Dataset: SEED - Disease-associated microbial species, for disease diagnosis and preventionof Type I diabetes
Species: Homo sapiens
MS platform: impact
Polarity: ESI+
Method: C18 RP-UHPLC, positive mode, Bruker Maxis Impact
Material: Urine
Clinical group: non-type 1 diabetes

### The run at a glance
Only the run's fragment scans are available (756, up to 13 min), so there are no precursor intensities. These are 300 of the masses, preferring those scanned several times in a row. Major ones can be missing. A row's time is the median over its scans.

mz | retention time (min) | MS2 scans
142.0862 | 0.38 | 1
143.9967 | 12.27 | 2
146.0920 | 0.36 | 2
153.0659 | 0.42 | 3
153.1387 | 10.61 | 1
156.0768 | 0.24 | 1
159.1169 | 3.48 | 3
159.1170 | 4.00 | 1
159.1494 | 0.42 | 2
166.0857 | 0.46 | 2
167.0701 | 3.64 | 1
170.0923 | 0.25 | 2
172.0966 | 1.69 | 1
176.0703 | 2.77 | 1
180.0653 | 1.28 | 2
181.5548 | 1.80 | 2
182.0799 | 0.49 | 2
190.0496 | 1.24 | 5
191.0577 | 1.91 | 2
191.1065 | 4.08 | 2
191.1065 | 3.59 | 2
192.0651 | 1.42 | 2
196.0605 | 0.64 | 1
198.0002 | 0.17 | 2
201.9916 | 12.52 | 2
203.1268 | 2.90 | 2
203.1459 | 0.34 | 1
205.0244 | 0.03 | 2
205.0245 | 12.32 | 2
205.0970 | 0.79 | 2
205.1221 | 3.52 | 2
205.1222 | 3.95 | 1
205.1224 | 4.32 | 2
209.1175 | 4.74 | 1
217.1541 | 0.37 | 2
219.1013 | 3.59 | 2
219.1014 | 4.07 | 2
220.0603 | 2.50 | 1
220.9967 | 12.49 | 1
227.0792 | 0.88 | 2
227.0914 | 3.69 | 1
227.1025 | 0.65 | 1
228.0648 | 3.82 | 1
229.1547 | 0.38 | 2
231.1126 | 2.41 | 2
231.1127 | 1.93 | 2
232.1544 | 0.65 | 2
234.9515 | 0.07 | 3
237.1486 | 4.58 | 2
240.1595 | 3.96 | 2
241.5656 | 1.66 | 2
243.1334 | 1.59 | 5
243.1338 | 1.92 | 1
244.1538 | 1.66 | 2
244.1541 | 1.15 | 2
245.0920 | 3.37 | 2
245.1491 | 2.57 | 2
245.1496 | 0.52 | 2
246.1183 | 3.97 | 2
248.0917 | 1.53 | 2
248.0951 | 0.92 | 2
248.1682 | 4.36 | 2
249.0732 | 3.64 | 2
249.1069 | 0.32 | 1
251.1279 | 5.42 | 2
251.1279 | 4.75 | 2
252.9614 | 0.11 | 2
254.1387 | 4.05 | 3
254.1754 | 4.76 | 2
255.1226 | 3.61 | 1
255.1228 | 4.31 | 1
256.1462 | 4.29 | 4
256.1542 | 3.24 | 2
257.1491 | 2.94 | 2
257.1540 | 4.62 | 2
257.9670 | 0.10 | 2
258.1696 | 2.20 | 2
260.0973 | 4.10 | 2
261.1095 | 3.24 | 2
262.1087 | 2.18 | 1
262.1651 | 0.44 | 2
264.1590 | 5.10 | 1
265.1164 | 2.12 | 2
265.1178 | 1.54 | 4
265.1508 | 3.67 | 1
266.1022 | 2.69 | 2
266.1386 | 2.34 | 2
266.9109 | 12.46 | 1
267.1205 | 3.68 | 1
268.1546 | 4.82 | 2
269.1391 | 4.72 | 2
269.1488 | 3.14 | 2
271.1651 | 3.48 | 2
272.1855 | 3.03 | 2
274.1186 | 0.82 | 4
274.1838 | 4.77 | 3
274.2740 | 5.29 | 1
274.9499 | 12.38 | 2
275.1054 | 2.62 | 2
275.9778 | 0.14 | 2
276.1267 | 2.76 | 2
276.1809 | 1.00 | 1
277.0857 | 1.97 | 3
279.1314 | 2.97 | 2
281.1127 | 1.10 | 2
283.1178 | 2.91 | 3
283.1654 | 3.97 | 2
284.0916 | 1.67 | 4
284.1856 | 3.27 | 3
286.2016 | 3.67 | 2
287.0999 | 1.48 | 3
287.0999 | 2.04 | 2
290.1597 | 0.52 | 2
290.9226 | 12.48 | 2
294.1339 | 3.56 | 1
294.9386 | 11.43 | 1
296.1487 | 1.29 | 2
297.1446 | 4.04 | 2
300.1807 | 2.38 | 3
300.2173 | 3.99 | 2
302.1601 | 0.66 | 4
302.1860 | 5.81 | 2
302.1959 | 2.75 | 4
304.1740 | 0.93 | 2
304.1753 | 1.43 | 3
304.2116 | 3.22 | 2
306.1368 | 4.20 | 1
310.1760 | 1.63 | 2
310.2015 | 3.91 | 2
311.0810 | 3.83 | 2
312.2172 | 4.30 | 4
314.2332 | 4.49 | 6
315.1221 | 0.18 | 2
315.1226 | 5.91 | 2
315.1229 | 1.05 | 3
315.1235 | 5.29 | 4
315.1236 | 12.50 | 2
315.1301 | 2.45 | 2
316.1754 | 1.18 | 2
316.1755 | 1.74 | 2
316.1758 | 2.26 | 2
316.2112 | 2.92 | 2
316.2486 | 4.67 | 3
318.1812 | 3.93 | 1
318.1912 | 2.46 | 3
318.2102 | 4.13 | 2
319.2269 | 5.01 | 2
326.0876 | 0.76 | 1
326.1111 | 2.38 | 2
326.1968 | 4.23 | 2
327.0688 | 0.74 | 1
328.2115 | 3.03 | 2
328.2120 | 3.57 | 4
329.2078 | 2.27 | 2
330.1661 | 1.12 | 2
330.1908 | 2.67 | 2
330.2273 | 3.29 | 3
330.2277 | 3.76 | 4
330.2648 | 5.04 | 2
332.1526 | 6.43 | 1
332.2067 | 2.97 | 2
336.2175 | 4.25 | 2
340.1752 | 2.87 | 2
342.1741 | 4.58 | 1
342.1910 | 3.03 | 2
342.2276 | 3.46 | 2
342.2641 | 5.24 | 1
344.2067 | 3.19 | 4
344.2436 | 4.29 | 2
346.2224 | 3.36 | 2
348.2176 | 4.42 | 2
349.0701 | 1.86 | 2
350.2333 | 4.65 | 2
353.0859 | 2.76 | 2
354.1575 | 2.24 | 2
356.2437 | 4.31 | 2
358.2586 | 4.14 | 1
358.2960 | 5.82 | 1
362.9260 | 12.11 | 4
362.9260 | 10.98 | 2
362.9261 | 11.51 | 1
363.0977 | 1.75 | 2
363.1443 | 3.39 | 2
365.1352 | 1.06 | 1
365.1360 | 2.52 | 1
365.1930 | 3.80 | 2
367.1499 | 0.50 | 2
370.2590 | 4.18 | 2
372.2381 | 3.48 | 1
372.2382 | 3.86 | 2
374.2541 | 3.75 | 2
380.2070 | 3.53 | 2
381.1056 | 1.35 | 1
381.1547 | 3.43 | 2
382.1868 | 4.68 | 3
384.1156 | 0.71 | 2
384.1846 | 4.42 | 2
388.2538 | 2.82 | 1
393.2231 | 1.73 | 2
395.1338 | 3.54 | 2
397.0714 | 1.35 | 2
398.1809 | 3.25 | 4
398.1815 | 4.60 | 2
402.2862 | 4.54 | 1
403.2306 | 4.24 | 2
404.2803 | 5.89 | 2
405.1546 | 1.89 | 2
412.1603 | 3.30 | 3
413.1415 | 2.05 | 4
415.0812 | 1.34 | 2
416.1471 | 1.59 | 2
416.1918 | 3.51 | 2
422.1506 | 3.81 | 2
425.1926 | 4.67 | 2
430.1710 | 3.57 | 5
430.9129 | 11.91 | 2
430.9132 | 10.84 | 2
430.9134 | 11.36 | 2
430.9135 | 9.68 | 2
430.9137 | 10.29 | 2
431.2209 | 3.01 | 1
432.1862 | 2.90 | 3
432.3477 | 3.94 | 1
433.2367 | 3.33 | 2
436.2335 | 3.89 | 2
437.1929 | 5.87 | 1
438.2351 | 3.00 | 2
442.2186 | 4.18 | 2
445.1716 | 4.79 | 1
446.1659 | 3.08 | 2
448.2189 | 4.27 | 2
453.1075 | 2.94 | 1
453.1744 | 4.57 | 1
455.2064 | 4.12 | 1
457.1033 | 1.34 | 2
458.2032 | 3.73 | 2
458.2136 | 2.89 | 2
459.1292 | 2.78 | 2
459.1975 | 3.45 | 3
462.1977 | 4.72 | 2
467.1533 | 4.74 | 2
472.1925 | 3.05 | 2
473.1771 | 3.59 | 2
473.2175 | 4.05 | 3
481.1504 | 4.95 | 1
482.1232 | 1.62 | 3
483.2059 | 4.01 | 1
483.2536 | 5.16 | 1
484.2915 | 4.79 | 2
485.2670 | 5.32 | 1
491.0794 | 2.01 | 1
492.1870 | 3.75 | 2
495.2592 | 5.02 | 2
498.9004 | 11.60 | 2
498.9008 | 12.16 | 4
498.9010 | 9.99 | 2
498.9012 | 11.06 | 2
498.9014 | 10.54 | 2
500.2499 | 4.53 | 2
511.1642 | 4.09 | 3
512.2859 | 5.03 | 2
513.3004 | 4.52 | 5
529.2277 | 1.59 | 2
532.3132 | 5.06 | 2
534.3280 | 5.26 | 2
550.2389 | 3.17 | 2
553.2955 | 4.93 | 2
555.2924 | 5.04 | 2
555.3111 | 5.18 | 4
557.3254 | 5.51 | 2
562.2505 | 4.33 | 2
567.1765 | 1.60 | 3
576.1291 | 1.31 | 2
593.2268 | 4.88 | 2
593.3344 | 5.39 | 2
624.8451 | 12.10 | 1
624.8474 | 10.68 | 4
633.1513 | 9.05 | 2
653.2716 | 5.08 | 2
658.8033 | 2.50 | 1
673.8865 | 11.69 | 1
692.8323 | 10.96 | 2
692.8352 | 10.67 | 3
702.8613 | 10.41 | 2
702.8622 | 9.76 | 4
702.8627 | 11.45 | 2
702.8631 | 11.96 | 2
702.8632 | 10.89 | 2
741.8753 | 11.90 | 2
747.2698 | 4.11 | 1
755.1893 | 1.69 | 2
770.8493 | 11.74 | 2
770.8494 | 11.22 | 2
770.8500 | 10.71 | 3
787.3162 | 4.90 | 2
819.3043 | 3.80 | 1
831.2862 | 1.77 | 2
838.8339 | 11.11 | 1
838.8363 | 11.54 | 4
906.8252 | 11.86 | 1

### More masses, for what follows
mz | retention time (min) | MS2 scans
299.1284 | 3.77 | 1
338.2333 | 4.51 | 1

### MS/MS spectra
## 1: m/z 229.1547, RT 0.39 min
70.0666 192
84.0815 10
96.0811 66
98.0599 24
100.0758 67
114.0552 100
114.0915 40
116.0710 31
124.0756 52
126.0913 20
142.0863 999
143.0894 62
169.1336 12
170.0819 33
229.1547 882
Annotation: Tentatively Tmap, CC(C(=O)N1CCCC1C(=O)[O-])[N+](C)(C)C (C11H21N2O3, [M]+).
Assigned peaks:
  m/z 96.0811 C6H10N+
  m/z 100.0758 C5H10NO+
  m/z 114.0552 C5H8NO2+
  m/z 124.0756 C7H10NO+
  m/z 142.0863 C7H12NO2+
  m/z 229.1547 C11H21N2O3+ precursor
Candidates, with the chance of each:
  Tmap, CC(C(=O)N1CCCC1C(=O)[O-])[N+](C)(C)C as [M]+ 0.68
  C[N+](C)(C)CCC(=O)N1CCCC1C(=O)O as [M]+ (in silico) 0.03
  not listed 0.29

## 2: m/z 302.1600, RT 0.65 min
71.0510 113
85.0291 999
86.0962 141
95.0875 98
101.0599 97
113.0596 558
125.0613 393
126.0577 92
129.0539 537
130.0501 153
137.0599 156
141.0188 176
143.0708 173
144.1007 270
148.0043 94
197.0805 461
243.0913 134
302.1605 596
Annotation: Level 3: CAR 7:2;O2 | C14H23NO6 | [M+H]+.
Assigned peaks:
  m/z 85.0291 C4H5O2+
  m/z 86.0962 C5H12N+
  m/z 101.0599 C5H9O2+
  m/z 113.0596 C6H9O2+
  m/z 129.0539 C6H9O3+
  m/z 130.0501 C5H8NO3+
  m/z 137.0599 C8H9O2+
  m/z 141.0188 C6H5O4+
  m/z 143.0708 C7H11O3+
  m/z 197.0805 C10H13O4+
  m/z 302.1605 C14H24NO6+ precursor

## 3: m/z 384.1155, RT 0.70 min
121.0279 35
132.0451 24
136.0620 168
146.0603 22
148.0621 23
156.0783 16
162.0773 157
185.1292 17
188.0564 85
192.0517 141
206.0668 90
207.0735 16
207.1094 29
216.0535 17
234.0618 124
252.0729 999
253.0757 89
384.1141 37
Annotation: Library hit: S-N6-succinyladenosine; C14H17N5O8; [M+H]+; O=C(O)CC(Nc1ncnc2c1ncn2C1OC(CO)C(O)C1O)C(=O)O. Class: Purine nucleosides.
Assigned peaks:
  m/z 136.0620 C5H6N5+ protonated adenine
  m/z 148.0621 C6H6N5+
  m/z 162.0773 C7H8N5+
  m/z 192.0517 C7H6N5O2+
  m/z 252.0729 C9H10N5O4+
  m/z 384.1141 C14H18N5O8+ precursor

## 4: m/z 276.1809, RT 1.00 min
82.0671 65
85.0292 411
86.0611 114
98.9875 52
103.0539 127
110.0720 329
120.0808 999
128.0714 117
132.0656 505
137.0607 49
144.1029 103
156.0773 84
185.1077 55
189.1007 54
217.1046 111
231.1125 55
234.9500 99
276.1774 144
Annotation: Likely the lipid CAR 6:0;O (C13H25NO5, [M+H]+).
Assigned peaks:
  m/z 85.0292 C4H5O2+
  m/z 103.0539 C8H7+
  m/z 120.0808 C8H10N+
  m/z 128.0714 C6H10NO2+
  m/z 132.0656 C5H10NO3+
  m/z 137.0607 C8H9O2+
  m/z 144.1029 C7H14NO2+
  m/z 276.1774 C13H26NO5+ precursor

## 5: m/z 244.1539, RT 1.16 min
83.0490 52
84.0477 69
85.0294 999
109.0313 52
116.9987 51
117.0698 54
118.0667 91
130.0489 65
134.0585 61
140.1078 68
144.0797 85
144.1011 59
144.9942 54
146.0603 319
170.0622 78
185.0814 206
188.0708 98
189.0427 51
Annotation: [M+H]+ of CAR 5:1, C12H21NO4 (rule-based lipid annotation).
Assigned peaks:
  m/z 83.0490 C5H7O+
  m/z 85.0294 C4H5O2+
  m/z 117.0698 C9H9+
  m/z 140.1078 C8H14NO+
  m/z 144.1011 C7H14NO2+
  m/z 146.0603 C9H8NO+
  m/z 185.0814 C9H13O4+

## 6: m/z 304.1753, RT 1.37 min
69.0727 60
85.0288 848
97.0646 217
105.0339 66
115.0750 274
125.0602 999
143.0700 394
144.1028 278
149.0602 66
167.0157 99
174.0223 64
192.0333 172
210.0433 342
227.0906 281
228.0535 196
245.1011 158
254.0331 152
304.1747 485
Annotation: Lipid: CAR 7:1;O2 (C14H25NO6, [M+H]+).
Assigned peaks:
  m/z 85.0288 C4H5O2+
  m/z 97.0646 C6H9O+
  m/z 105.0339 C7H5O+
  m/z 115.0750 C6H11O2+
  m/z 125.0602 C7H9O2+
  m/z 143.0700 C7H11O3+
  m/z 144.1028 C7H14NO2+
  m/z 149.0602 C9H9O2+
  m/z 227.0906 C11H15O5+
  m/z 245.1011 C11H17O6+
  m/z 304.1747 C14H26NO6+ precursor

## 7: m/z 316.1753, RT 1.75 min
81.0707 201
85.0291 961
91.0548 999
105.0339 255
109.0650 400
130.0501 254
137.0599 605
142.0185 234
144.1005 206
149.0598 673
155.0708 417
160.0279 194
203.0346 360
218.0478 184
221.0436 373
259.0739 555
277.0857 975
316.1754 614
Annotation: Level 3: CAR 8:2;O2 | C15H25NO6 | [M+H]+.
Assigned peaks:
  m/z 81.0707 C6H9+
  m/z 85.0291 C4H5O2+
  m/z 91.0548 C7H7+
  m/z 105.0339 C7H5O+
  m/z 109.0650 C7H9O+
  m/z 130.0501 C5H8NO3+
  m/z 137.0599 C8H9O2+
  m/z 149.0598 C9H9O2+
  m/z 155.0708 C8H11O3+
  m/z 316.1754 C15H26NO6+ precursor

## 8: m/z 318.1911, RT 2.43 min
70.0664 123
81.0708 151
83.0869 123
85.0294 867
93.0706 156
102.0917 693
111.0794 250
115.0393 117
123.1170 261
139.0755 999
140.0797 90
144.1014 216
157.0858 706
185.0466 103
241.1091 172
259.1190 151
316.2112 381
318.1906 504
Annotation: Lipid: CAR 8:1;O2 (C15H27NO6, [M+H]+).
Assigned peaks:
  m/z 81.0708 C6H9+
  m/z 85.0294 C4H5O2+
  m/z 93.0706 C7H9+
  m/z 102.0917 C5H12NO+
  m/z 115.0393 C5H7O3+
  m/z 123.1170 C9H15+
  m/z 139.0755 C8H11O2+
  m/z 144.1014 C7H14NO2+
  m/z 157.0858 C8H13O3+
  m/z 259.1190 C12H19O6+
  m/z 318.1906 C15H28NO6+ precursor

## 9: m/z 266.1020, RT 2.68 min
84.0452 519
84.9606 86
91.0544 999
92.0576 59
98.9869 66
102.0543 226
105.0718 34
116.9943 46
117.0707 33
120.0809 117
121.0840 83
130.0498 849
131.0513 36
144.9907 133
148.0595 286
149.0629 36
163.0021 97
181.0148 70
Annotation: Tentative: N-Phenylacetylglutamic acid (C13H15NO5, [M+H]+), O=C(O)CCC(NC(=O)Cc1ccccc1)C(=O)O, or a close isomer. Compound class: Carboxylic acids and derivatives.
Assigned peaks:
  m/z 84.0452 C4H6NO+
  m/z 91.0544 C7H7+
  m/z 102.0543 C4H8NO2+
  m/z 130.0498 C5H8NO3+

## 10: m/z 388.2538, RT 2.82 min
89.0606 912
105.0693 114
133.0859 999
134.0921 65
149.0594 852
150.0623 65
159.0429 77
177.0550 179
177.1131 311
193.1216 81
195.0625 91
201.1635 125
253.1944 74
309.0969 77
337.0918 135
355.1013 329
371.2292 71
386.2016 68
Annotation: Likely Octaethylene glycol, OCCOCCOCCOCCOCCOCCOCCOCCO (C16H34O9, [M+NH4]+).
Assigned peaks:
  m/z 89.0606 C4H9O2+
  m/z 105.0693 C8H9+
  m/z 133.0859 C6H13O3+
  m/z 149.0594 C9H9O2+
  m/z 177.0550 C10H9O3+
  m/z 177.1131 C8H17O4+
  m/z 193.1216 C12H17O2+
  m/z 201.1635 C15H21+
  m/z 371.2292 C16H35O9+
Candidates for C16H34O9 [M+NH4]+, with the chance of each:
  Octaethylene glycol, OCCOCCOCCOCCOCCOCCOCCOCCO 0.83
  not listed 0.17

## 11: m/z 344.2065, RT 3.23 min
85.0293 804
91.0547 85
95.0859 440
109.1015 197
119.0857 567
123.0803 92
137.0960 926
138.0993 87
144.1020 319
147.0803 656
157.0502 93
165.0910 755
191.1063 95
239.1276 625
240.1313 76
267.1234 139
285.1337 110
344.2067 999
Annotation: Level 3: CAR 10:2;O2 | C17H29NO6 | [M+H]+. Only the carbons, unsaturation and extra oxygens of the chain are known.
Assigned peaks:
  m/z 85.0293 C4H5O2+
  m/z 91.0547 C7H7+
  m/z 95.0859 C7H11+
  m/z 109.1015 C8H13+
  m/z 119.0857 C9H11+
  m/z 123.0803 C8H11O+
  m/z 137.0960 C9H13O+
  m/z 144.1020 C7H14NO2+
  m/z 147.0803 C10H11O+
  m/z 157.0502 C7H9O4+
  m/z 165.0910 C10H13O2+
  m/z 239.1276 C13H19O4+
  m/z 267.1234 C14H19O5+
  m/z 285.1337 C14H21O6+
  m/z 344.2067 C17H30NO6+ precursor

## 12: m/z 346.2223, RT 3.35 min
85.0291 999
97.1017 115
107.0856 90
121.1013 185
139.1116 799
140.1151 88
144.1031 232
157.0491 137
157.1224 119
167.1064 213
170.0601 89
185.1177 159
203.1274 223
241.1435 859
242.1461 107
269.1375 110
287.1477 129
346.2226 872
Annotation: Level 3: CAR 10:1;O2 | C17H31NO6 | [M+H]+.
Assigned peaks:
  m/z 85.0291 C4H5O2+
  m/z 97.1017 C7H13+
  m/z 107.0856 C8H11+
  m/z 121.1013 C9H13+
  m/z 139.1116 C9H15O+
  m/z 157.0491 C7H9O4+
  m/z 157.1224 C9H17O2+
  m/z 167.1064 C10H15O2+
  m/z 170.0601 C11H8NO+
  m/z 185.1177 C10H17O3+
  m/z 203.1274 C10H19O4+
  m/z 241.1435 C13H21O4+
  m/z 269.1375 C14H21O5+
  m/z 287.1477 C14H23O6+
  m/z 346.2226 C17H32NO6+ precursor

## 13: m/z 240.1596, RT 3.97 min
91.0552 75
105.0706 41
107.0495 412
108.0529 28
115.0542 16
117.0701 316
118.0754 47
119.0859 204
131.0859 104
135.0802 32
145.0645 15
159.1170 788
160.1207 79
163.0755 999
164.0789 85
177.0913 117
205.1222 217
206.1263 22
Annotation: Formula C13H18O3, ion [M+NH4]+. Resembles 2-Hydroxyibuprofen (CC(C(=O)O)c1ccc(CC(C)(C)O)cc1) but not peak for peak; possibly an isomer. Compound class: Phenylpropanoic acids.
Assigned peaks:
  m/z 91.0552 C7H7+
  m/z 107.0495 C7H7O+
  m/z 115.0542 C9H7+
  m/z 117.0701 C9H9+
  m/z 119.0859 C9H11+
  m/z 131.0859 C10H11+
  m/z 159.1170 C12H15+
  m/z 163.0755 C10H11O2+
  m/z 205.1222 C13H17O2+

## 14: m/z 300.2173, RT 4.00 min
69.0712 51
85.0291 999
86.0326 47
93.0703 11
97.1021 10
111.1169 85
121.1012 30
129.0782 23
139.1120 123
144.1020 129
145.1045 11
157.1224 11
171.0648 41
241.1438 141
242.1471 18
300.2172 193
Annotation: CAR 9:1, C16H29NO4, [M+H]+; acylcarnitine by its class-specific fragments.
Assigned peaks:
  m/z 85.0291 C4H5O2+
  m/z 111.1169 C8H15+
  m/z 139.1120 C9H15O+
  m/z 144.1020 C7H14NO2+
  m/z 171.0648 C8H11O4+
  m/z 241.1438 C13H21O4+
  m/z 300.2172 C16H30NO4+ precursor

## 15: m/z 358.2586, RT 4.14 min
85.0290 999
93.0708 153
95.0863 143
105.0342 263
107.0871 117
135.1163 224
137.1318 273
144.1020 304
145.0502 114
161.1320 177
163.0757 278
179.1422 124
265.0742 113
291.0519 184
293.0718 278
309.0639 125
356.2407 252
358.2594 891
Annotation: [M+H]+ of CAR 12:1;O, C19H35NO5 (rule-based lipid annotation). The places of the oxygens and of any double bond are not determined.
Assigned peaks:
  m/z 85.0290 C4H5O2+
  m/z 93.0708 C7H9+
  m/z 95.0863 C7H11+
  m/z 105.0342 C7H5O+
  m/z 135.1163 C10H15+
  m/z 137.1318 C10H17+
  m/z 144.1020 C7H14NO2+
  m/z 145.0502 C6H9O4+
  m/z 161.1320 C12H17+
  m/z 163.0757 C10H11O2+
  m/z 179.1422 C12H19O+
  m/z 358.2594 C19H36NO5+ precursor

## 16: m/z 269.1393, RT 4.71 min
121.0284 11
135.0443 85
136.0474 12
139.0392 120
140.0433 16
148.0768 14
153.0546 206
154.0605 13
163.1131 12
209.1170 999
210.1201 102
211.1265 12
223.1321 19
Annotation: Tentatively CCCCCc1oc(CCC(=O)O)c(C(=O)O)c1C (C14H20O5, [M+H]+).
Assigned peaks:
  m/z 135.0443 C8H7O2+
  m/z 139.0392 C7H7O3+
  m/z 153.0546 C8H9O3+
  m/z 209.1170 C12H17O3+
Candidates for C14H20O5 [M+H]+, with the chance of each:
  CCCCCc1oc(CCC(=O)O)c(C(=O)O)c1C 0.62
  not listed 0.38

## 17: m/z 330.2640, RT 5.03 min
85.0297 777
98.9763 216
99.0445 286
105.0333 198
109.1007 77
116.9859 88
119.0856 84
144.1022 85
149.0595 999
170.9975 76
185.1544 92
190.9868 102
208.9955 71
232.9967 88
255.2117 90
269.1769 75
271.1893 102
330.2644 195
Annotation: acylcarnitine; CAR 11:0; C18H35NO4; [M+H]+.
Assigned peaks:
  m/z 99.0445 C5H7O2+
  m/z 105.0333 C7H5O+
  m/z 109.1007 C8H13+
  m/z 119.0856 C9H11+
  m/z 144.1022 C7H14NO2+
  m/z 149.0595 C9H9O2+
  m/z 185.1544 C11H21O2+
  m/z 271.1893 C15H27O4+
  m/z 330.2644 C18H36NO4+ precursor

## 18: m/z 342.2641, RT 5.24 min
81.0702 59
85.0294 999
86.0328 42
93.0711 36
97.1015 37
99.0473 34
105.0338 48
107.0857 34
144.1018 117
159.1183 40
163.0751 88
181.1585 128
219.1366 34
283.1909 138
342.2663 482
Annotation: Lipid: CAR 12:1 (C19H35NO4, [M+H]+).
Assigned peaks:
  m/z 81.0702 C6H9+
  m/z 85.0294 C4H5O2+
  m/z 105.0338 C7H5O+
  m/z 144.1018 C7H14NO2+
  m/z 163.0751 C10H11O2+
  m/z 181.1585 C12H21O+
  m/z 283.1909 C16H27O4+
  m/z 342.2663 C19H36NO4+ precursor

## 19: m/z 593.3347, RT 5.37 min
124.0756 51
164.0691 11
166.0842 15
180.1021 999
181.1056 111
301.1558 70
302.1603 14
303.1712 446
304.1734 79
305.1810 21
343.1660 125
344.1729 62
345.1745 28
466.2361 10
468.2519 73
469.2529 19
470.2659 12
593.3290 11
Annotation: Tentatively Urobilinogen, CCC1=C(C)C(Cc2[nH]c(Cc3[nH]c(CC4NC(=O)C(C)=C4CC)c(C)c3CCC(=O)O)c(CCC(=O)O)c2C)NC1=O (C33H44N4O6, [M+H]+). Class: Tetrapyrroles and derivatives.
Assigned peaks:
  m/z 124.0756 C7H10NO+
  m/z 180.1021 C10H14NO2+
  m/z 301.1558 C17H21N2O3+
  m/z 303.1712 C17H23N2O3+
  m/z 343.1660 C19H23N2O4+
  m/z 593.3290 C33H45N4O6+ precursor
Candidates for C33H44N4O6 [M+H]+, with the chance of each:
  Urobilinogen, CCC1=C(C)C(Cc2[nH]c(Cc3[nH]c(CC4NC(=O)C(C)=C4CC)c(C)c3CCC(=O)O)c(CCC(=O)O)c2C)NC1=O 0.65
  CCC1=C(C)C(Cc2[nH]c(Cc3[nH]c(CC4NC(=O)C(CC)=C4C)c(C)c3CCC(=O)O)c(CCC(=O)O)c2C)NC1=O 0.06
  not listed 0.29

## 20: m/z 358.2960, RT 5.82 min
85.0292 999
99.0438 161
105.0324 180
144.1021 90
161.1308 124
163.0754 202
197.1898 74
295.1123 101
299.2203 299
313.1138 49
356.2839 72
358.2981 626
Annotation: Level 3: CAR 13:0 | C20H39NO4 | [M+H]+.
Assigned peaks:
  m/z 85.0292 C4H5O2+
  m/z 99.0438 C5H7O2+
  m/z 144.1021 C7H14NO2+
  m/z 163.0754 C10H11O2+
  m/z 197.1898 C13H25O+
  m/z 299.2203 C17H31O4+
  m/z 358.2981 C20H40NO4+ precursor

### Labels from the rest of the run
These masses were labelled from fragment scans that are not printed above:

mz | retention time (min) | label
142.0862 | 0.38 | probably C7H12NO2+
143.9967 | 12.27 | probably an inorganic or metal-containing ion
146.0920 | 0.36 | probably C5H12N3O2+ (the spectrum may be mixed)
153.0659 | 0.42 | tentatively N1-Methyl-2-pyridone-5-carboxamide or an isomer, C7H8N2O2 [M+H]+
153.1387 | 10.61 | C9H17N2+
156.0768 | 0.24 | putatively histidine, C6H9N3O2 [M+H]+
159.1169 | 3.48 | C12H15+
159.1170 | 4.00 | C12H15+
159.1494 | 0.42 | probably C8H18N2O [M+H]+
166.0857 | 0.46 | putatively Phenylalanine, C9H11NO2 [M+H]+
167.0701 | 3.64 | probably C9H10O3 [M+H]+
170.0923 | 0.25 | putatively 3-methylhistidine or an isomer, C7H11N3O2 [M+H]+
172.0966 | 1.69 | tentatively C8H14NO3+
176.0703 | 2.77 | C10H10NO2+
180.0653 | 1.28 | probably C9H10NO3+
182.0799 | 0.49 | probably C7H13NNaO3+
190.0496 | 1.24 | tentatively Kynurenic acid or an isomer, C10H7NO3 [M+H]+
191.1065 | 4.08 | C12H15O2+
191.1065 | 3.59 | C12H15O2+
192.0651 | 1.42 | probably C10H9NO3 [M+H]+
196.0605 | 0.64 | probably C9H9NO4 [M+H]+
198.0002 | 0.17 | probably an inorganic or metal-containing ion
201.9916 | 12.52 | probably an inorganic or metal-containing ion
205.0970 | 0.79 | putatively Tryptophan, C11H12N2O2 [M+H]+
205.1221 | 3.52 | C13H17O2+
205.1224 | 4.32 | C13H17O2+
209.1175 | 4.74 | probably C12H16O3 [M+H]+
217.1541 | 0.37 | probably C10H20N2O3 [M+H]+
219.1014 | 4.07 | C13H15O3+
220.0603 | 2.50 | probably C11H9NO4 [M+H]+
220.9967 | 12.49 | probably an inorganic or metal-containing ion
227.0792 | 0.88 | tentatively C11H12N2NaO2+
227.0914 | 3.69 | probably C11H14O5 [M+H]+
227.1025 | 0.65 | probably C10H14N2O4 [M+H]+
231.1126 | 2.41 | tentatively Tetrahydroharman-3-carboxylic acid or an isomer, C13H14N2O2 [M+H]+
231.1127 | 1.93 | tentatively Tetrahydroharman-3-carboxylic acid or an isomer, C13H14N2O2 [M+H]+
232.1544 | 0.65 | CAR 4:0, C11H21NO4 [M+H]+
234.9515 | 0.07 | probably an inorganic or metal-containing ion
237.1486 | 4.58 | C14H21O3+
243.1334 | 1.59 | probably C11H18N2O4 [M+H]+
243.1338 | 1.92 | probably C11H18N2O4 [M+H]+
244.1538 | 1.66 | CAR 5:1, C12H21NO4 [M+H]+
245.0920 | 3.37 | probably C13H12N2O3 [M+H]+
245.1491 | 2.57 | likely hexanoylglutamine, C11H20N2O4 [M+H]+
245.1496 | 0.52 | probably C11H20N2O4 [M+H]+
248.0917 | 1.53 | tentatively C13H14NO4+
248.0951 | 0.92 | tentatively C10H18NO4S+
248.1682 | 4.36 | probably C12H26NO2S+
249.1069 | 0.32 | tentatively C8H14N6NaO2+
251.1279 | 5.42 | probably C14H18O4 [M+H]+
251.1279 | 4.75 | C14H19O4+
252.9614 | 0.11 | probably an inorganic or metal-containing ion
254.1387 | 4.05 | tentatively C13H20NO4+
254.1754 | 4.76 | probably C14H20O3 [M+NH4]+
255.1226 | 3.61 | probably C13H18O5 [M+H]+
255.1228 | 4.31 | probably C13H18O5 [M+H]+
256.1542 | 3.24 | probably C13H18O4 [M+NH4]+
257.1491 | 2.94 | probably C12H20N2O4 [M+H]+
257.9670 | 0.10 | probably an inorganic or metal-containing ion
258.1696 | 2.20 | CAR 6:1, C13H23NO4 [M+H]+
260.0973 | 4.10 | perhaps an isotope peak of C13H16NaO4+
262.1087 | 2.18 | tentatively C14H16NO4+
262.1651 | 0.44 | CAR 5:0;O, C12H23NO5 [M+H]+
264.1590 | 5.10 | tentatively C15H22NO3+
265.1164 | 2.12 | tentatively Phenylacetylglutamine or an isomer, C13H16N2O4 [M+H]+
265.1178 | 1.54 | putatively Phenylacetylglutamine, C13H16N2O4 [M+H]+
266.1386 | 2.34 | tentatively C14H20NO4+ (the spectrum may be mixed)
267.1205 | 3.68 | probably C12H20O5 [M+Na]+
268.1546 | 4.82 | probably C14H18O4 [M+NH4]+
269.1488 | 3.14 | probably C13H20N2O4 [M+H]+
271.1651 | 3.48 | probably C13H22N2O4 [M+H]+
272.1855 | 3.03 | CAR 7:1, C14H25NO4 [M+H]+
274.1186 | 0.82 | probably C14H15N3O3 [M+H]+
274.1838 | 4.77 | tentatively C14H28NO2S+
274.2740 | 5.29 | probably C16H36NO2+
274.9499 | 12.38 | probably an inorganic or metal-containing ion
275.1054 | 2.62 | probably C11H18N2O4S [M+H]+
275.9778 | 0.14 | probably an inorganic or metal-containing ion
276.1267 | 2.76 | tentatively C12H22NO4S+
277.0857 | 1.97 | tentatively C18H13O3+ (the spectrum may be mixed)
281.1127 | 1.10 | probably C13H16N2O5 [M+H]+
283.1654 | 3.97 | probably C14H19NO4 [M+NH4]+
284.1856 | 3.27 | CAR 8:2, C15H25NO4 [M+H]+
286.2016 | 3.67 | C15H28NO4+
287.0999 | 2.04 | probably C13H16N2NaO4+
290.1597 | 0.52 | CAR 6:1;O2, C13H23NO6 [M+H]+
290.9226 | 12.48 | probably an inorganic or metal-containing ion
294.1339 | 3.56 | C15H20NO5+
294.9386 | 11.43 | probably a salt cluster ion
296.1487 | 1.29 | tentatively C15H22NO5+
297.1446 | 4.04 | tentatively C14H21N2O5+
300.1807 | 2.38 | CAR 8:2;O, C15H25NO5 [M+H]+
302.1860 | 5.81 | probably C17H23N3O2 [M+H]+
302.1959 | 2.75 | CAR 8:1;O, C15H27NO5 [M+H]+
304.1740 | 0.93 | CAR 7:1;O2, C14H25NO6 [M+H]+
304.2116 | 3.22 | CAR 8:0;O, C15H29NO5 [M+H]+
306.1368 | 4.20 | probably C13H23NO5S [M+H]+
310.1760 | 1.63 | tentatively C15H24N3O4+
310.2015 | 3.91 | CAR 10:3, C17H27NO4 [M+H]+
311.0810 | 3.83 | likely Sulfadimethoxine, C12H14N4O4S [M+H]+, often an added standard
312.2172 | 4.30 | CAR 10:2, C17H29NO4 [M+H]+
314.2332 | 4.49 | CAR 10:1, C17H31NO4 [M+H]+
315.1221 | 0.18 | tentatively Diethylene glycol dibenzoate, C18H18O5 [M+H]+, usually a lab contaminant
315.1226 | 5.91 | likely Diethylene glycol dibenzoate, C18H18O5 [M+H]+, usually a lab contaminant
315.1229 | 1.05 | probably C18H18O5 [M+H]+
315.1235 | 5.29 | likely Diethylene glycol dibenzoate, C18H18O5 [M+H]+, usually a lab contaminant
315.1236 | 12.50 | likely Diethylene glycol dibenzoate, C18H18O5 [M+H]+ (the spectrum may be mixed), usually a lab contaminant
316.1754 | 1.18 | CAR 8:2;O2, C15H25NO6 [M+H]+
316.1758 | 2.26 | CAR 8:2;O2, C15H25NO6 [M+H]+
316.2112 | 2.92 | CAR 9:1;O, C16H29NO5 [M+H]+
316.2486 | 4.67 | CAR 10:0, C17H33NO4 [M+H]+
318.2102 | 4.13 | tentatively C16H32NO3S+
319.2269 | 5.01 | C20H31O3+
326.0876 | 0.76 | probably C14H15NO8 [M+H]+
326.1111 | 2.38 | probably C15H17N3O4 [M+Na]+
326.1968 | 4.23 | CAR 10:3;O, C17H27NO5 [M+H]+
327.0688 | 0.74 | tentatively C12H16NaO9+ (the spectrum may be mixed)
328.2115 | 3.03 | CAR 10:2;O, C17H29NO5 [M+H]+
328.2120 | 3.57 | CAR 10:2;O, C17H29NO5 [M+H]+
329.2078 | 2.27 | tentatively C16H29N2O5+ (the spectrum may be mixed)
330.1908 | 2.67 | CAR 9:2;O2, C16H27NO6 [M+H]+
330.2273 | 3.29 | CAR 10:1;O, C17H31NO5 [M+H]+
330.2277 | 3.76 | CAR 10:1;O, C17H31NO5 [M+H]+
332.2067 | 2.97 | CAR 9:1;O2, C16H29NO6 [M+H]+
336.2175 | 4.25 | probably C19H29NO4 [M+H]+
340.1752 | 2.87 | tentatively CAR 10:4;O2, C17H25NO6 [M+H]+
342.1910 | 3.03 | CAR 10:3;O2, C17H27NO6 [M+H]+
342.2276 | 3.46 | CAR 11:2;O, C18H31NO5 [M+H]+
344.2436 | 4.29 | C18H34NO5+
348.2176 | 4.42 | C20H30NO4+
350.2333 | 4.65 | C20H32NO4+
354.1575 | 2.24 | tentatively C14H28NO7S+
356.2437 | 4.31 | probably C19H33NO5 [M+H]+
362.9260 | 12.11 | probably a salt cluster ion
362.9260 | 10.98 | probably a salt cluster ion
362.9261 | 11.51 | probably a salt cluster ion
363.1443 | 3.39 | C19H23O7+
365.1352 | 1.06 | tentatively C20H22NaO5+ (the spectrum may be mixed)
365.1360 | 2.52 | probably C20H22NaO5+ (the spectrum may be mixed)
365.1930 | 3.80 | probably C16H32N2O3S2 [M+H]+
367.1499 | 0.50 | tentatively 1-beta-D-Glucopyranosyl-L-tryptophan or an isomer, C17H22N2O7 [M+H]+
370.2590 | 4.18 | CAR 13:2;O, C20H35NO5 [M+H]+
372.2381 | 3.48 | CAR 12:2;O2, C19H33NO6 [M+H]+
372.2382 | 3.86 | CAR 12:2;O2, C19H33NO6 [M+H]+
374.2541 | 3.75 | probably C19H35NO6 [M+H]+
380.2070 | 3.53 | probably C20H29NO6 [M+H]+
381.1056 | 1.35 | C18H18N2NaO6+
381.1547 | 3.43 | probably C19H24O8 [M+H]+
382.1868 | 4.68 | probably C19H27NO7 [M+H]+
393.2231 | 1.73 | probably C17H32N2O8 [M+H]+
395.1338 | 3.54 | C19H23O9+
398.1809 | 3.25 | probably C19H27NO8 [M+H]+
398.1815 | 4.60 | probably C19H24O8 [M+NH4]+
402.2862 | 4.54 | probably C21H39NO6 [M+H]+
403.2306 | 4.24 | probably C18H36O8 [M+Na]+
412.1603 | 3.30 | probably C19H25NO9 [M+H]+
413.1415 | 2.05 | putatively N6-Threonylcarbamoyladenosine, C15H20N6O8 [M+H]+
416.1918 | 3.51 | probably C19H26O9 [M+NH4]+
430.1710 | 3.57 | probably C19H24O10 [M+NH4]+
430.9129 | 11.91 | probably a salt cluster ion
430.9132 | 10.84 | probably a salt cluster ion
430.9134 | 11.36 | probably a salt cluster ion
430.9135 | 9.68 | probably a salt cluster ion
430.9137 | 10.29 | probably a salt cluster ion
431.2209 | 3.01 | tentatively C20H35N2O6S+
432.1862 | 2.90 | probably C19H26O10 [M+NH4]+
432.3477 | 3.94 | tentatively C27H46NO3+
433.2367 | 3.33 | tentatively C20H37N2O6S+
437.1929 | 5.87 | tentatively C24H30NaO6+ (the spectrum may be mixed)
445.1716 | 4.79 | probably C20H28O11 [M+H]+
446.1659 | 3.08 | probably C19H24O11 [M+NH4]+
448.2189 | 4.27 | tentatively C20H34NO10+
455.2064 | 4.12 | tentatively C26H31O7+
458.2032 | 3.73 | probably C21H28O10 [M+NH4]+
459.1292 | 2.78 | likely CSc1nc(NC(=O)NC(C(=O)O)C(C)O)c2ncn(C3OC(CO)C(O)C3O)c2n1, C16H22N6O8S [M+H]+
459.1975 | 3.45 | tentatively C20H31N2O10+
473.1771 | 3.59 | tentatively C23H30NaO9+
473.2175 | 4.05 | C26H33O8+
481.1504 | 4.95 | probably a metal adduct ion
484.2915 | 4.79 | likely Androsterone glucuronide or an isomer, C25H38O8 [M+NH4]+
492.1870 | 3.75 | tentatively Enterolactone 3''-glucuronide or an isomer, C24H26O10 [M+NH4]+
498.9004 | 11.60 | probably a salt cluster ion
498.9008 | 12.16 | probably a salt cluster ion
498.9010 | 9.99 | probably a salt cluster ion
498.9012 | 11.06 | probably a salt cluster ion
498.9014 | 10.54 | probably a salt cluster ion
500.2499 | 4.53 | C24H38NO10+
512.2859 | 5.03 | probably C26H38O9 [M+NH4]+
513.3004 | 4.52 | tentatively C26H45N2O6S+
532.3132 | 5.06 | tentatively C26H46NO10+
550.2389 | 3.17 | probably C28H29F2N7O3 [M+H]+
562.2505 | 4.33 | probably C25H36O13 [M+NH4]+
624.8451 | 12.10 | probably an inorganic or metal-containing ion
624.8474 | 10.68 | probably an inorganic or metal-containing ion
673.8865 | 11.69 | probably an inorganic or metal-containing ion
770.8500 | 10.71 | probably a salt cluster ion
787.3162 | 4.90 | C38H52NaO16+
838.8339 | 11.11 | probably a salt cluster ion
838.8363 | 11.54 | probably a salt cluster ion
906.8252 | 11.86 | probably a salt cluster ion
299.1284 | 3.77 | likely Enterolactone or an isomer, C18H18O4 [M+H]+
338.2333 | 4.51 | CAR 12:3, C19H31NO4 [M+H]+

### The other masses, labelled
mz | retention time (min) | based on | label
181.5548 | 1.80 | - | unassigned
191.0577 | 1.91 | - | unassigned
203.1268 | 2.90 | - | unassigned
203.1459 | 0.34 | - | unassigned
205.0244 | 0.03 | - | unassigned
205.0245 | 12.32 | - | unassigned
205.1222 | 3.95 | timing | probably [M+H-H2O]+ of the molecule that gives 240.1595 (tentatively 2-Hydroxyibuprofen or an isomer)
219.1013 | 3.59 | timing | probably [M+H-2H2O]+ of the molecule that gives 255.1226 (C13H18O5)
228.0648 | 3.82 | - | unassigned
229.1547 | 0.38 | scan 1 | tentatively Tmap, C11H21N2O3 [M]+
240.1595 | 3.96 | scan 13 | tentatively 2-Hydroxyibuprofen or an isomer, C13H18O3 [M+NH4]+
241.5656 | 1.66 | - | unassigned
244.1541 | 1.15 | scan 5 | CAR 5:1, C12H21NO4 [M+H]+
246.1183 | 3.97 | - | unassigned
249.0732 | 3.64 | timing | probably [M+Na]+ of the molecule that gives 227.0914 (C11H14O5)
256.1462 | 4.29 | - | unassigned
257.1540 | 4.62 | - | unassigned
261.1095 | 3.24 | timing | probably [M+Na]+ of the molecule that gives 256.1542 (C13H18O4)
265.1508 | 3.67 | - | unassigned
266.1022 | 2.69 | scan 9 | tentatively N-Phenylacetylglutamic acid or an isomer, C13H15NO5 [M+H]+
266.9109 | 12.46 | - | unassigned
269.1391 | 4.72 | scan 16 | tentatively CCCCCc1oc(CCC(=O)O)c(C(=O)O)c1C, C14H20O5 [M+H]+
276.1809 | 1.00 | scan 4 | likely CAR 6:0;O, C13H25NO5 [M+H]+
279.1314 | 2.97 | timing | probably [M+Na]+ of the molecule that gives 257.1491 (C12H20N2O4)
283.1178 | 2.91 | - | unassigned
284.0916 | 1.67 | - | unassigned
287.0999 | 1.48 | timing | probably [M+Na]+ of the molecule that gives 265.1178 (putatively Phenylacetylglutamine)
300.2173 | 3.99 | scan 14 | CAR 9:1, C16H29NO4 [M+H]+
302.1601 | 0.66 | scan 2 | CAR 7:2;O2, C14H23NO6 [M+H]+
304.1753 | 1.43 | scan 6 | CAR 7:1;O2, C14H25NO6 [M+H]+
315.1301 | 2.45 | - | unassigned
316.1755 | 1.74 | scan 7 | CAR 8:2;O2, C15H25NO6 [M+H]+
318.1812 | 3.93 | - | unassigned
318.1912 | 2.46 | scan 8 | CAR 8:1;O2, C15H27NO6 [M+H]+
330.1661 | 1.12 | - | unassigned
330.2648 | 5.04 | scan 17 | CAR 11:0, C18H35NO4 [M+H]+
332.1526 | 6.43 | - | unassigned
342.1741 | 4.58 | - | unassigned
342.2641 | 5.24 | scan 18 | CAR 12:1, C19H35NO4 [M+H]+
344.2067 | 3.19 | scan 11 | CAR 10:2;O2, C17H29NO6 [M+H]+
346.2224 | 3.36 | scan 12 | CAR 10:1;O2, C17H31NO6 [M+H]+
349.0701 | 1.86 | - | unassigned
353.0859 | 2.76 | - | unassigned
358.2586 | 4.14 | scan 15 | CAR 12:1;O, C19H35NO5 [M+H]+
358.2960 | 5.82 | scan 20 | CAR 13:0, C20H39NO4 [M+H]+
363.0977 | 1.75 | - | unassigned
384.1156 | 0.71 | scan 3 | putatively S-N6-succinyladenosine, C14H17N5O8 [M+H]+
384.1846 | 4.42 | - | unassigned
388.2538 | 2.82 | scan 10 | likely Octaethylene glycol, C16H34O9 [M+NH4]+, usually a lab contaminant
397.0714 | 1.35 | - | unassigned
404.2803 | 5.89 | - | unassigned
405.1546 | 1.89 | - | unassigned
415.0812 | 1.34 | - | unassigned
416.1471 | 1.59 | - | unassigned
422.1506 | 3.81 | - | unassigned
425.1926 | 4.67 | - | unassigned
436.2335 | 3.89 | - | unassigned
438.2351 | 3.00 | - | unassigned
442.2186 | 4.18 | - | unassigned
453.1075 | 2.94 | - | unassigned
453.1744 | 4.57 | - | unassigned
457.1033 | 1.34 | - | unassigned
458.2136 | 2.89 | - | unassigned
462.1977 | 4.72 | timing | probably [M+NH4]+ of the molecule that gives 445.1716 (C20H28O11)
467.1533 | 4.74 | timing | probably [M+Na]+ of the molecule that gives 445.1716 (C20H28O11)
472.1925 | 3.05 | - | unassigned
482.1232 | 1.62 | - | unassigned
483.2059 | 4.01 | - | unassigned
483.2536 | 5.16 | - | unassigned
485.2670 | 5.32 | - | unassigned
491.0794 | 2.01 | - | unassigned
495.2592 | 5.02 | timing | probably [M+H]+ of the molecule that gives 512.2859 (C26H38O9)
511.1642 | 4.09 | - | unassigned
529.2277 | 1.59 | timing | probably [2M+H]+ of the molecule that gives 265.1178 (putatively Phenylacetylglutamine)
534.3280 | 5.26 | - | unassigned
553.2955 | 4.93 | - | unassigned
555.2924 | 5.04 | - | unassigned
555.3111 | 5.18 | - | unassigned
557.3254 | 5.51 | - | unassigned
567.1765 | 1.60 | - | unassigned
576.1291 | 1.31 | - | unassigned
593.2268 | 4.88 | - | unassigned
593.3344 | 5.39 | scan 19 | tentatively Urobilinogen, C33H44N4O6 [M+H]+
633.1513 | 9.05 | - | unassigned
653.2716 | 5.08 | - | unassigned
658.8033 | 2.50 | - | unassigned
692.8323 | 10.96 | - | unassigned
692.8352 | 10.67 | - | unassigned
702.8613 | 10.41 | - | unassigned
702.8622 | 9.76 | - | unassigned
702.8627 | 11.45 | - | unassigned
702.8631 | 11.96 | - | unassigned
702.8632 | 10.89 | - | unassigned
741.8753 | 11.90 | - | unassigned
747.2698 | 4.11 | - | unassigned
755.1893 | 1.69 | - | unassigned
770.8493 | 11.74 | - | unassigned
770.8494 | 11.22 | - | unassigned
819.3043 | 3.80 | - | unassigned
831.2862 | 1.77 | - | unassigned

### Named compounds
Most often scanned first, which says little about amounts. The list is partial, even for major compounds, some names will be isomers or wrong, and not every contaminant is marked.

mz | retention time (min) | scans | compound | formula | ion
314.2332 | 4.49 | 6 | CAR 10:1 | C17H31NO4 | [M+H]+
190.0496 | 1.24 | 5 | tentatively Kynurenic acid or an isomer | C10H7NO3 | [M+H]+
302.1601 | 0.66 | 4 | CAR 7:2;O2 | C14H23NO6 | [M+H]+
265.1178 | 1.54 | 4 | putatively Phenylacetylglutamine | C13H16N2O4 | [M+H]+
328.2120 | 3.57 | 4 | CAR 10:2;O | C17H29NO5 | [M+H]+
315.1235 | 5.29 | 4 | likely Diethylene glycol dibenzoate, usually a lab contaminant | C18H18O5 | [M+H]+
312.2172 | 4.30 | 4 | CAR 10:2 | C17H29NO4 | [M+H]+
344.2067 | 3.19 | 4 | CAR 10:2;O2 | C17H29NO6 | [M+H]+
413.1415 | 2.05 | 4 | putatively N6-Threonylcarbamoyladenosine | C15H20N6O8 | [M+H]+
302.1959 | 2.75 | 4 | CAR 8:1;O | C15H27NO5 | [M+H]+
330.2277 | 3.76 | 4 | CAR 10:1;O | C17H31NO5 | [M+H]+
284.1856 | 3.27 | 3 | CAR 8:2 | C15H25NO4 | [M+H]+
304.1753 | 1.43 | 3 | CAR 7:1;O2 | C14H25NO6 | [M+H]+
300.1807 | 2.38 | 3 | CAR 8:2;O | C15H25NO5 | [M+H]+
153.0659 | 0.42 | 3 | tentatively N1-Methyl-2-pyridone-5-carboxamide or an isomer | C7H8N2O2 | [M+H]+
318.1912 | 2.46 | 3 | CAR 8:1;O2 | C15H27NO6 | [M+H]+
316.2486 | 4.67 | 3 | CAR 10:0 | C17H33NO4 | [M+H]+
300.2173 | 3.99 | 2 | CAR 9:1 | C16H29NO4 | [M+H]+
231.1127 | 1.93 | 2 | tentatively Tetrahydroharman-3-carboxylic acid or an isomer | C13H14N2O2 | [M+H]+
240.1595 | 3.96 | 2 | tentatively 2-Hydroxyibuprofen or an isomer | C13H18O3 | [M+NH4]+
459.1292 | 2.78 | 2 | likely CSc1nc(NC(=O)NC(C(=O)O)C(C)O)c2ncn(C3OC(CO)C(O)C3O)c2n1 | C16H22N6O8S | [M+H]+
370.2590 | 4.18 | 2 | CAR 13:2;O | C20H35NO5 | [M+H]+
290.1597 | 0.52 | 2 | CAR 6:1;O2 | C13H23NO6 | [M+H]+
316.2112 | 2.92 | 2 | CAR 9:1;O | C16H29NO5 | [M+H]+
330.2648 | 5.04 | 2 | CAR 11:0 | C18H35NO4 | [M+H]+
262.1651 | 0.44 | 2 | CAR 5:0;O | C12H23NO5 | [M+H]+
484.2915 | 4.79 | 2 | likely Androsterone glucuronide or an isomer | C25H38O8 | [M+NH4]+
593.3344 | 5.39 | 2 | tentatively Urobilinogen | C33H44N4O6 | [M+H]+
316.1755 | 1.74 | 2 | CAR 8:2;O2 | C15H25NO6 | [M+H]+
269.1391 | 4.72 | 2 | tentatively CCCCCc1oc(CCC(=O)O)c(C(=O)O)c1C | C14H20O5 | [M+H]+
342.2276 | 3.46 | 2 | CAR 11:2;O | C18H31NO5 | [M+H]+
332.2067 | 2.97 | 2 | CAR 9:1;O2 | C16H29NO6 | [M+H]+
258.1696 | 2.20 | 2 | CAR 6:1 | C13H23NO4 | [M+H]+
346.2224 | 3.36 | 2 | CAR 10:1;O2 | C17H31NO6 | [M+H]+
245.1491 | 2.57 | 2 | likely hexanoylglutamine | C11H20N2O4 | [M+H]+
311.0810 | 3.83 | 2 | likely Sulfadimethoxine, often an added standard | C12H14N4O4S | [M+H]+
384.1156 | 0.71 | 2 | putatively S-N6-succinyladenosine | C14H17N5O8 | [M+H]+
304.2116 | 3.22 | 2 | CAR 8:0;O | C15H29NO5 | [M+H]+
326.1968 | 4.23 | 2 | CAR 10:3;O | C17H27NO5 | [M+H]+
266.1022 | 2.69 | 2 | tentatively N-Phenylacetylglutamic acid or an isomer | C13H15NO5 | [M+H]+
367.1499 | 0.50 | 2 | tentatively 1-beta-D-Glucopyranosyl-L-tryptophan or an isomer | C17H22N2O7 | [M+H]+
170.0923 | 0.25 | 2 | putatively 3-methylhistidine or an isomer | C7H11N3O2 | [M+H]+
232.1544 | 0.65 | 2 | CAR 4:0 | C11H21NO4 | [M+H]+
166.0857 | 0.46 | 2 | putatively Phenylalanine | C9H11NO2 | [M+H]+
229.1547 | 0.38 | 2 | tentatively Tmap | C11H21N2O3 | [M]+
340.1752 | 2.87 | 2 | tentatively CAR 10:4;O2 | C17H25NO6 | [M+H]+
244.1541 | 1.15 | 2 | CAR 5:1 | C12H21NO4 | [M+H]+
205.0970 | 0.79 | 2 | putatively Tryptophan | C11H12N2O2 | [M+H]+
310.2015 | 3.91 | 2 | CAR 10:3 | C17H27NO4 | [M+H]+
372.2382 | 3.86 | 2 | CAR 12:2;O2 | C19H33NO6 | [M+H]+
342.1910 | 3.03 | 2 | CAR 10:3;O2 | C17H27NO6 | [M+H]+
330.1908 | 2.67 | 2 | CAR 9:2;O2 | C16H27NO6 | [M+H]+
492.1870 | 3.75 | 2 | tentatively Enterolactone 3''-glucuronide or an isomer | C24H26O10 | [M+NH4]+
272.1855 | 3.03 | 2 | CAR 7:1 | C14H25NO4 | [M+H]+
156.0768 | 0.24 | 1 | putatively histidine | C6H9N3O2 | [M+H]+
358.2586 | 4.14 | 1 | CAR 12:1;O | C19H35NO5 | [M+H]+
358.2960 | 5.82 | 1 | CAR 13:0 | C20H39NO4 | [M+H]+
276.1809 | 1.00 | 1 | likely CAR 6:0;O | C13H25NO5 | [M+H]+
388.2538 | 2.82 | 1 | likely Octaethylene glycol, usually a lab contaminant | C16H34O9 | [M+NH4]+
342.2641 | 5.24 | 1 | CAR 12:1 | C19H35NO4 | [M+H]+
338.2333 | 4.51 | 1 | CAR 12:3 | C19H31NO4 | [M+H]+
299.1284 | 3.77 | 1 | likely Enterolactone or an isomer | C18H18O4 | [M+H]+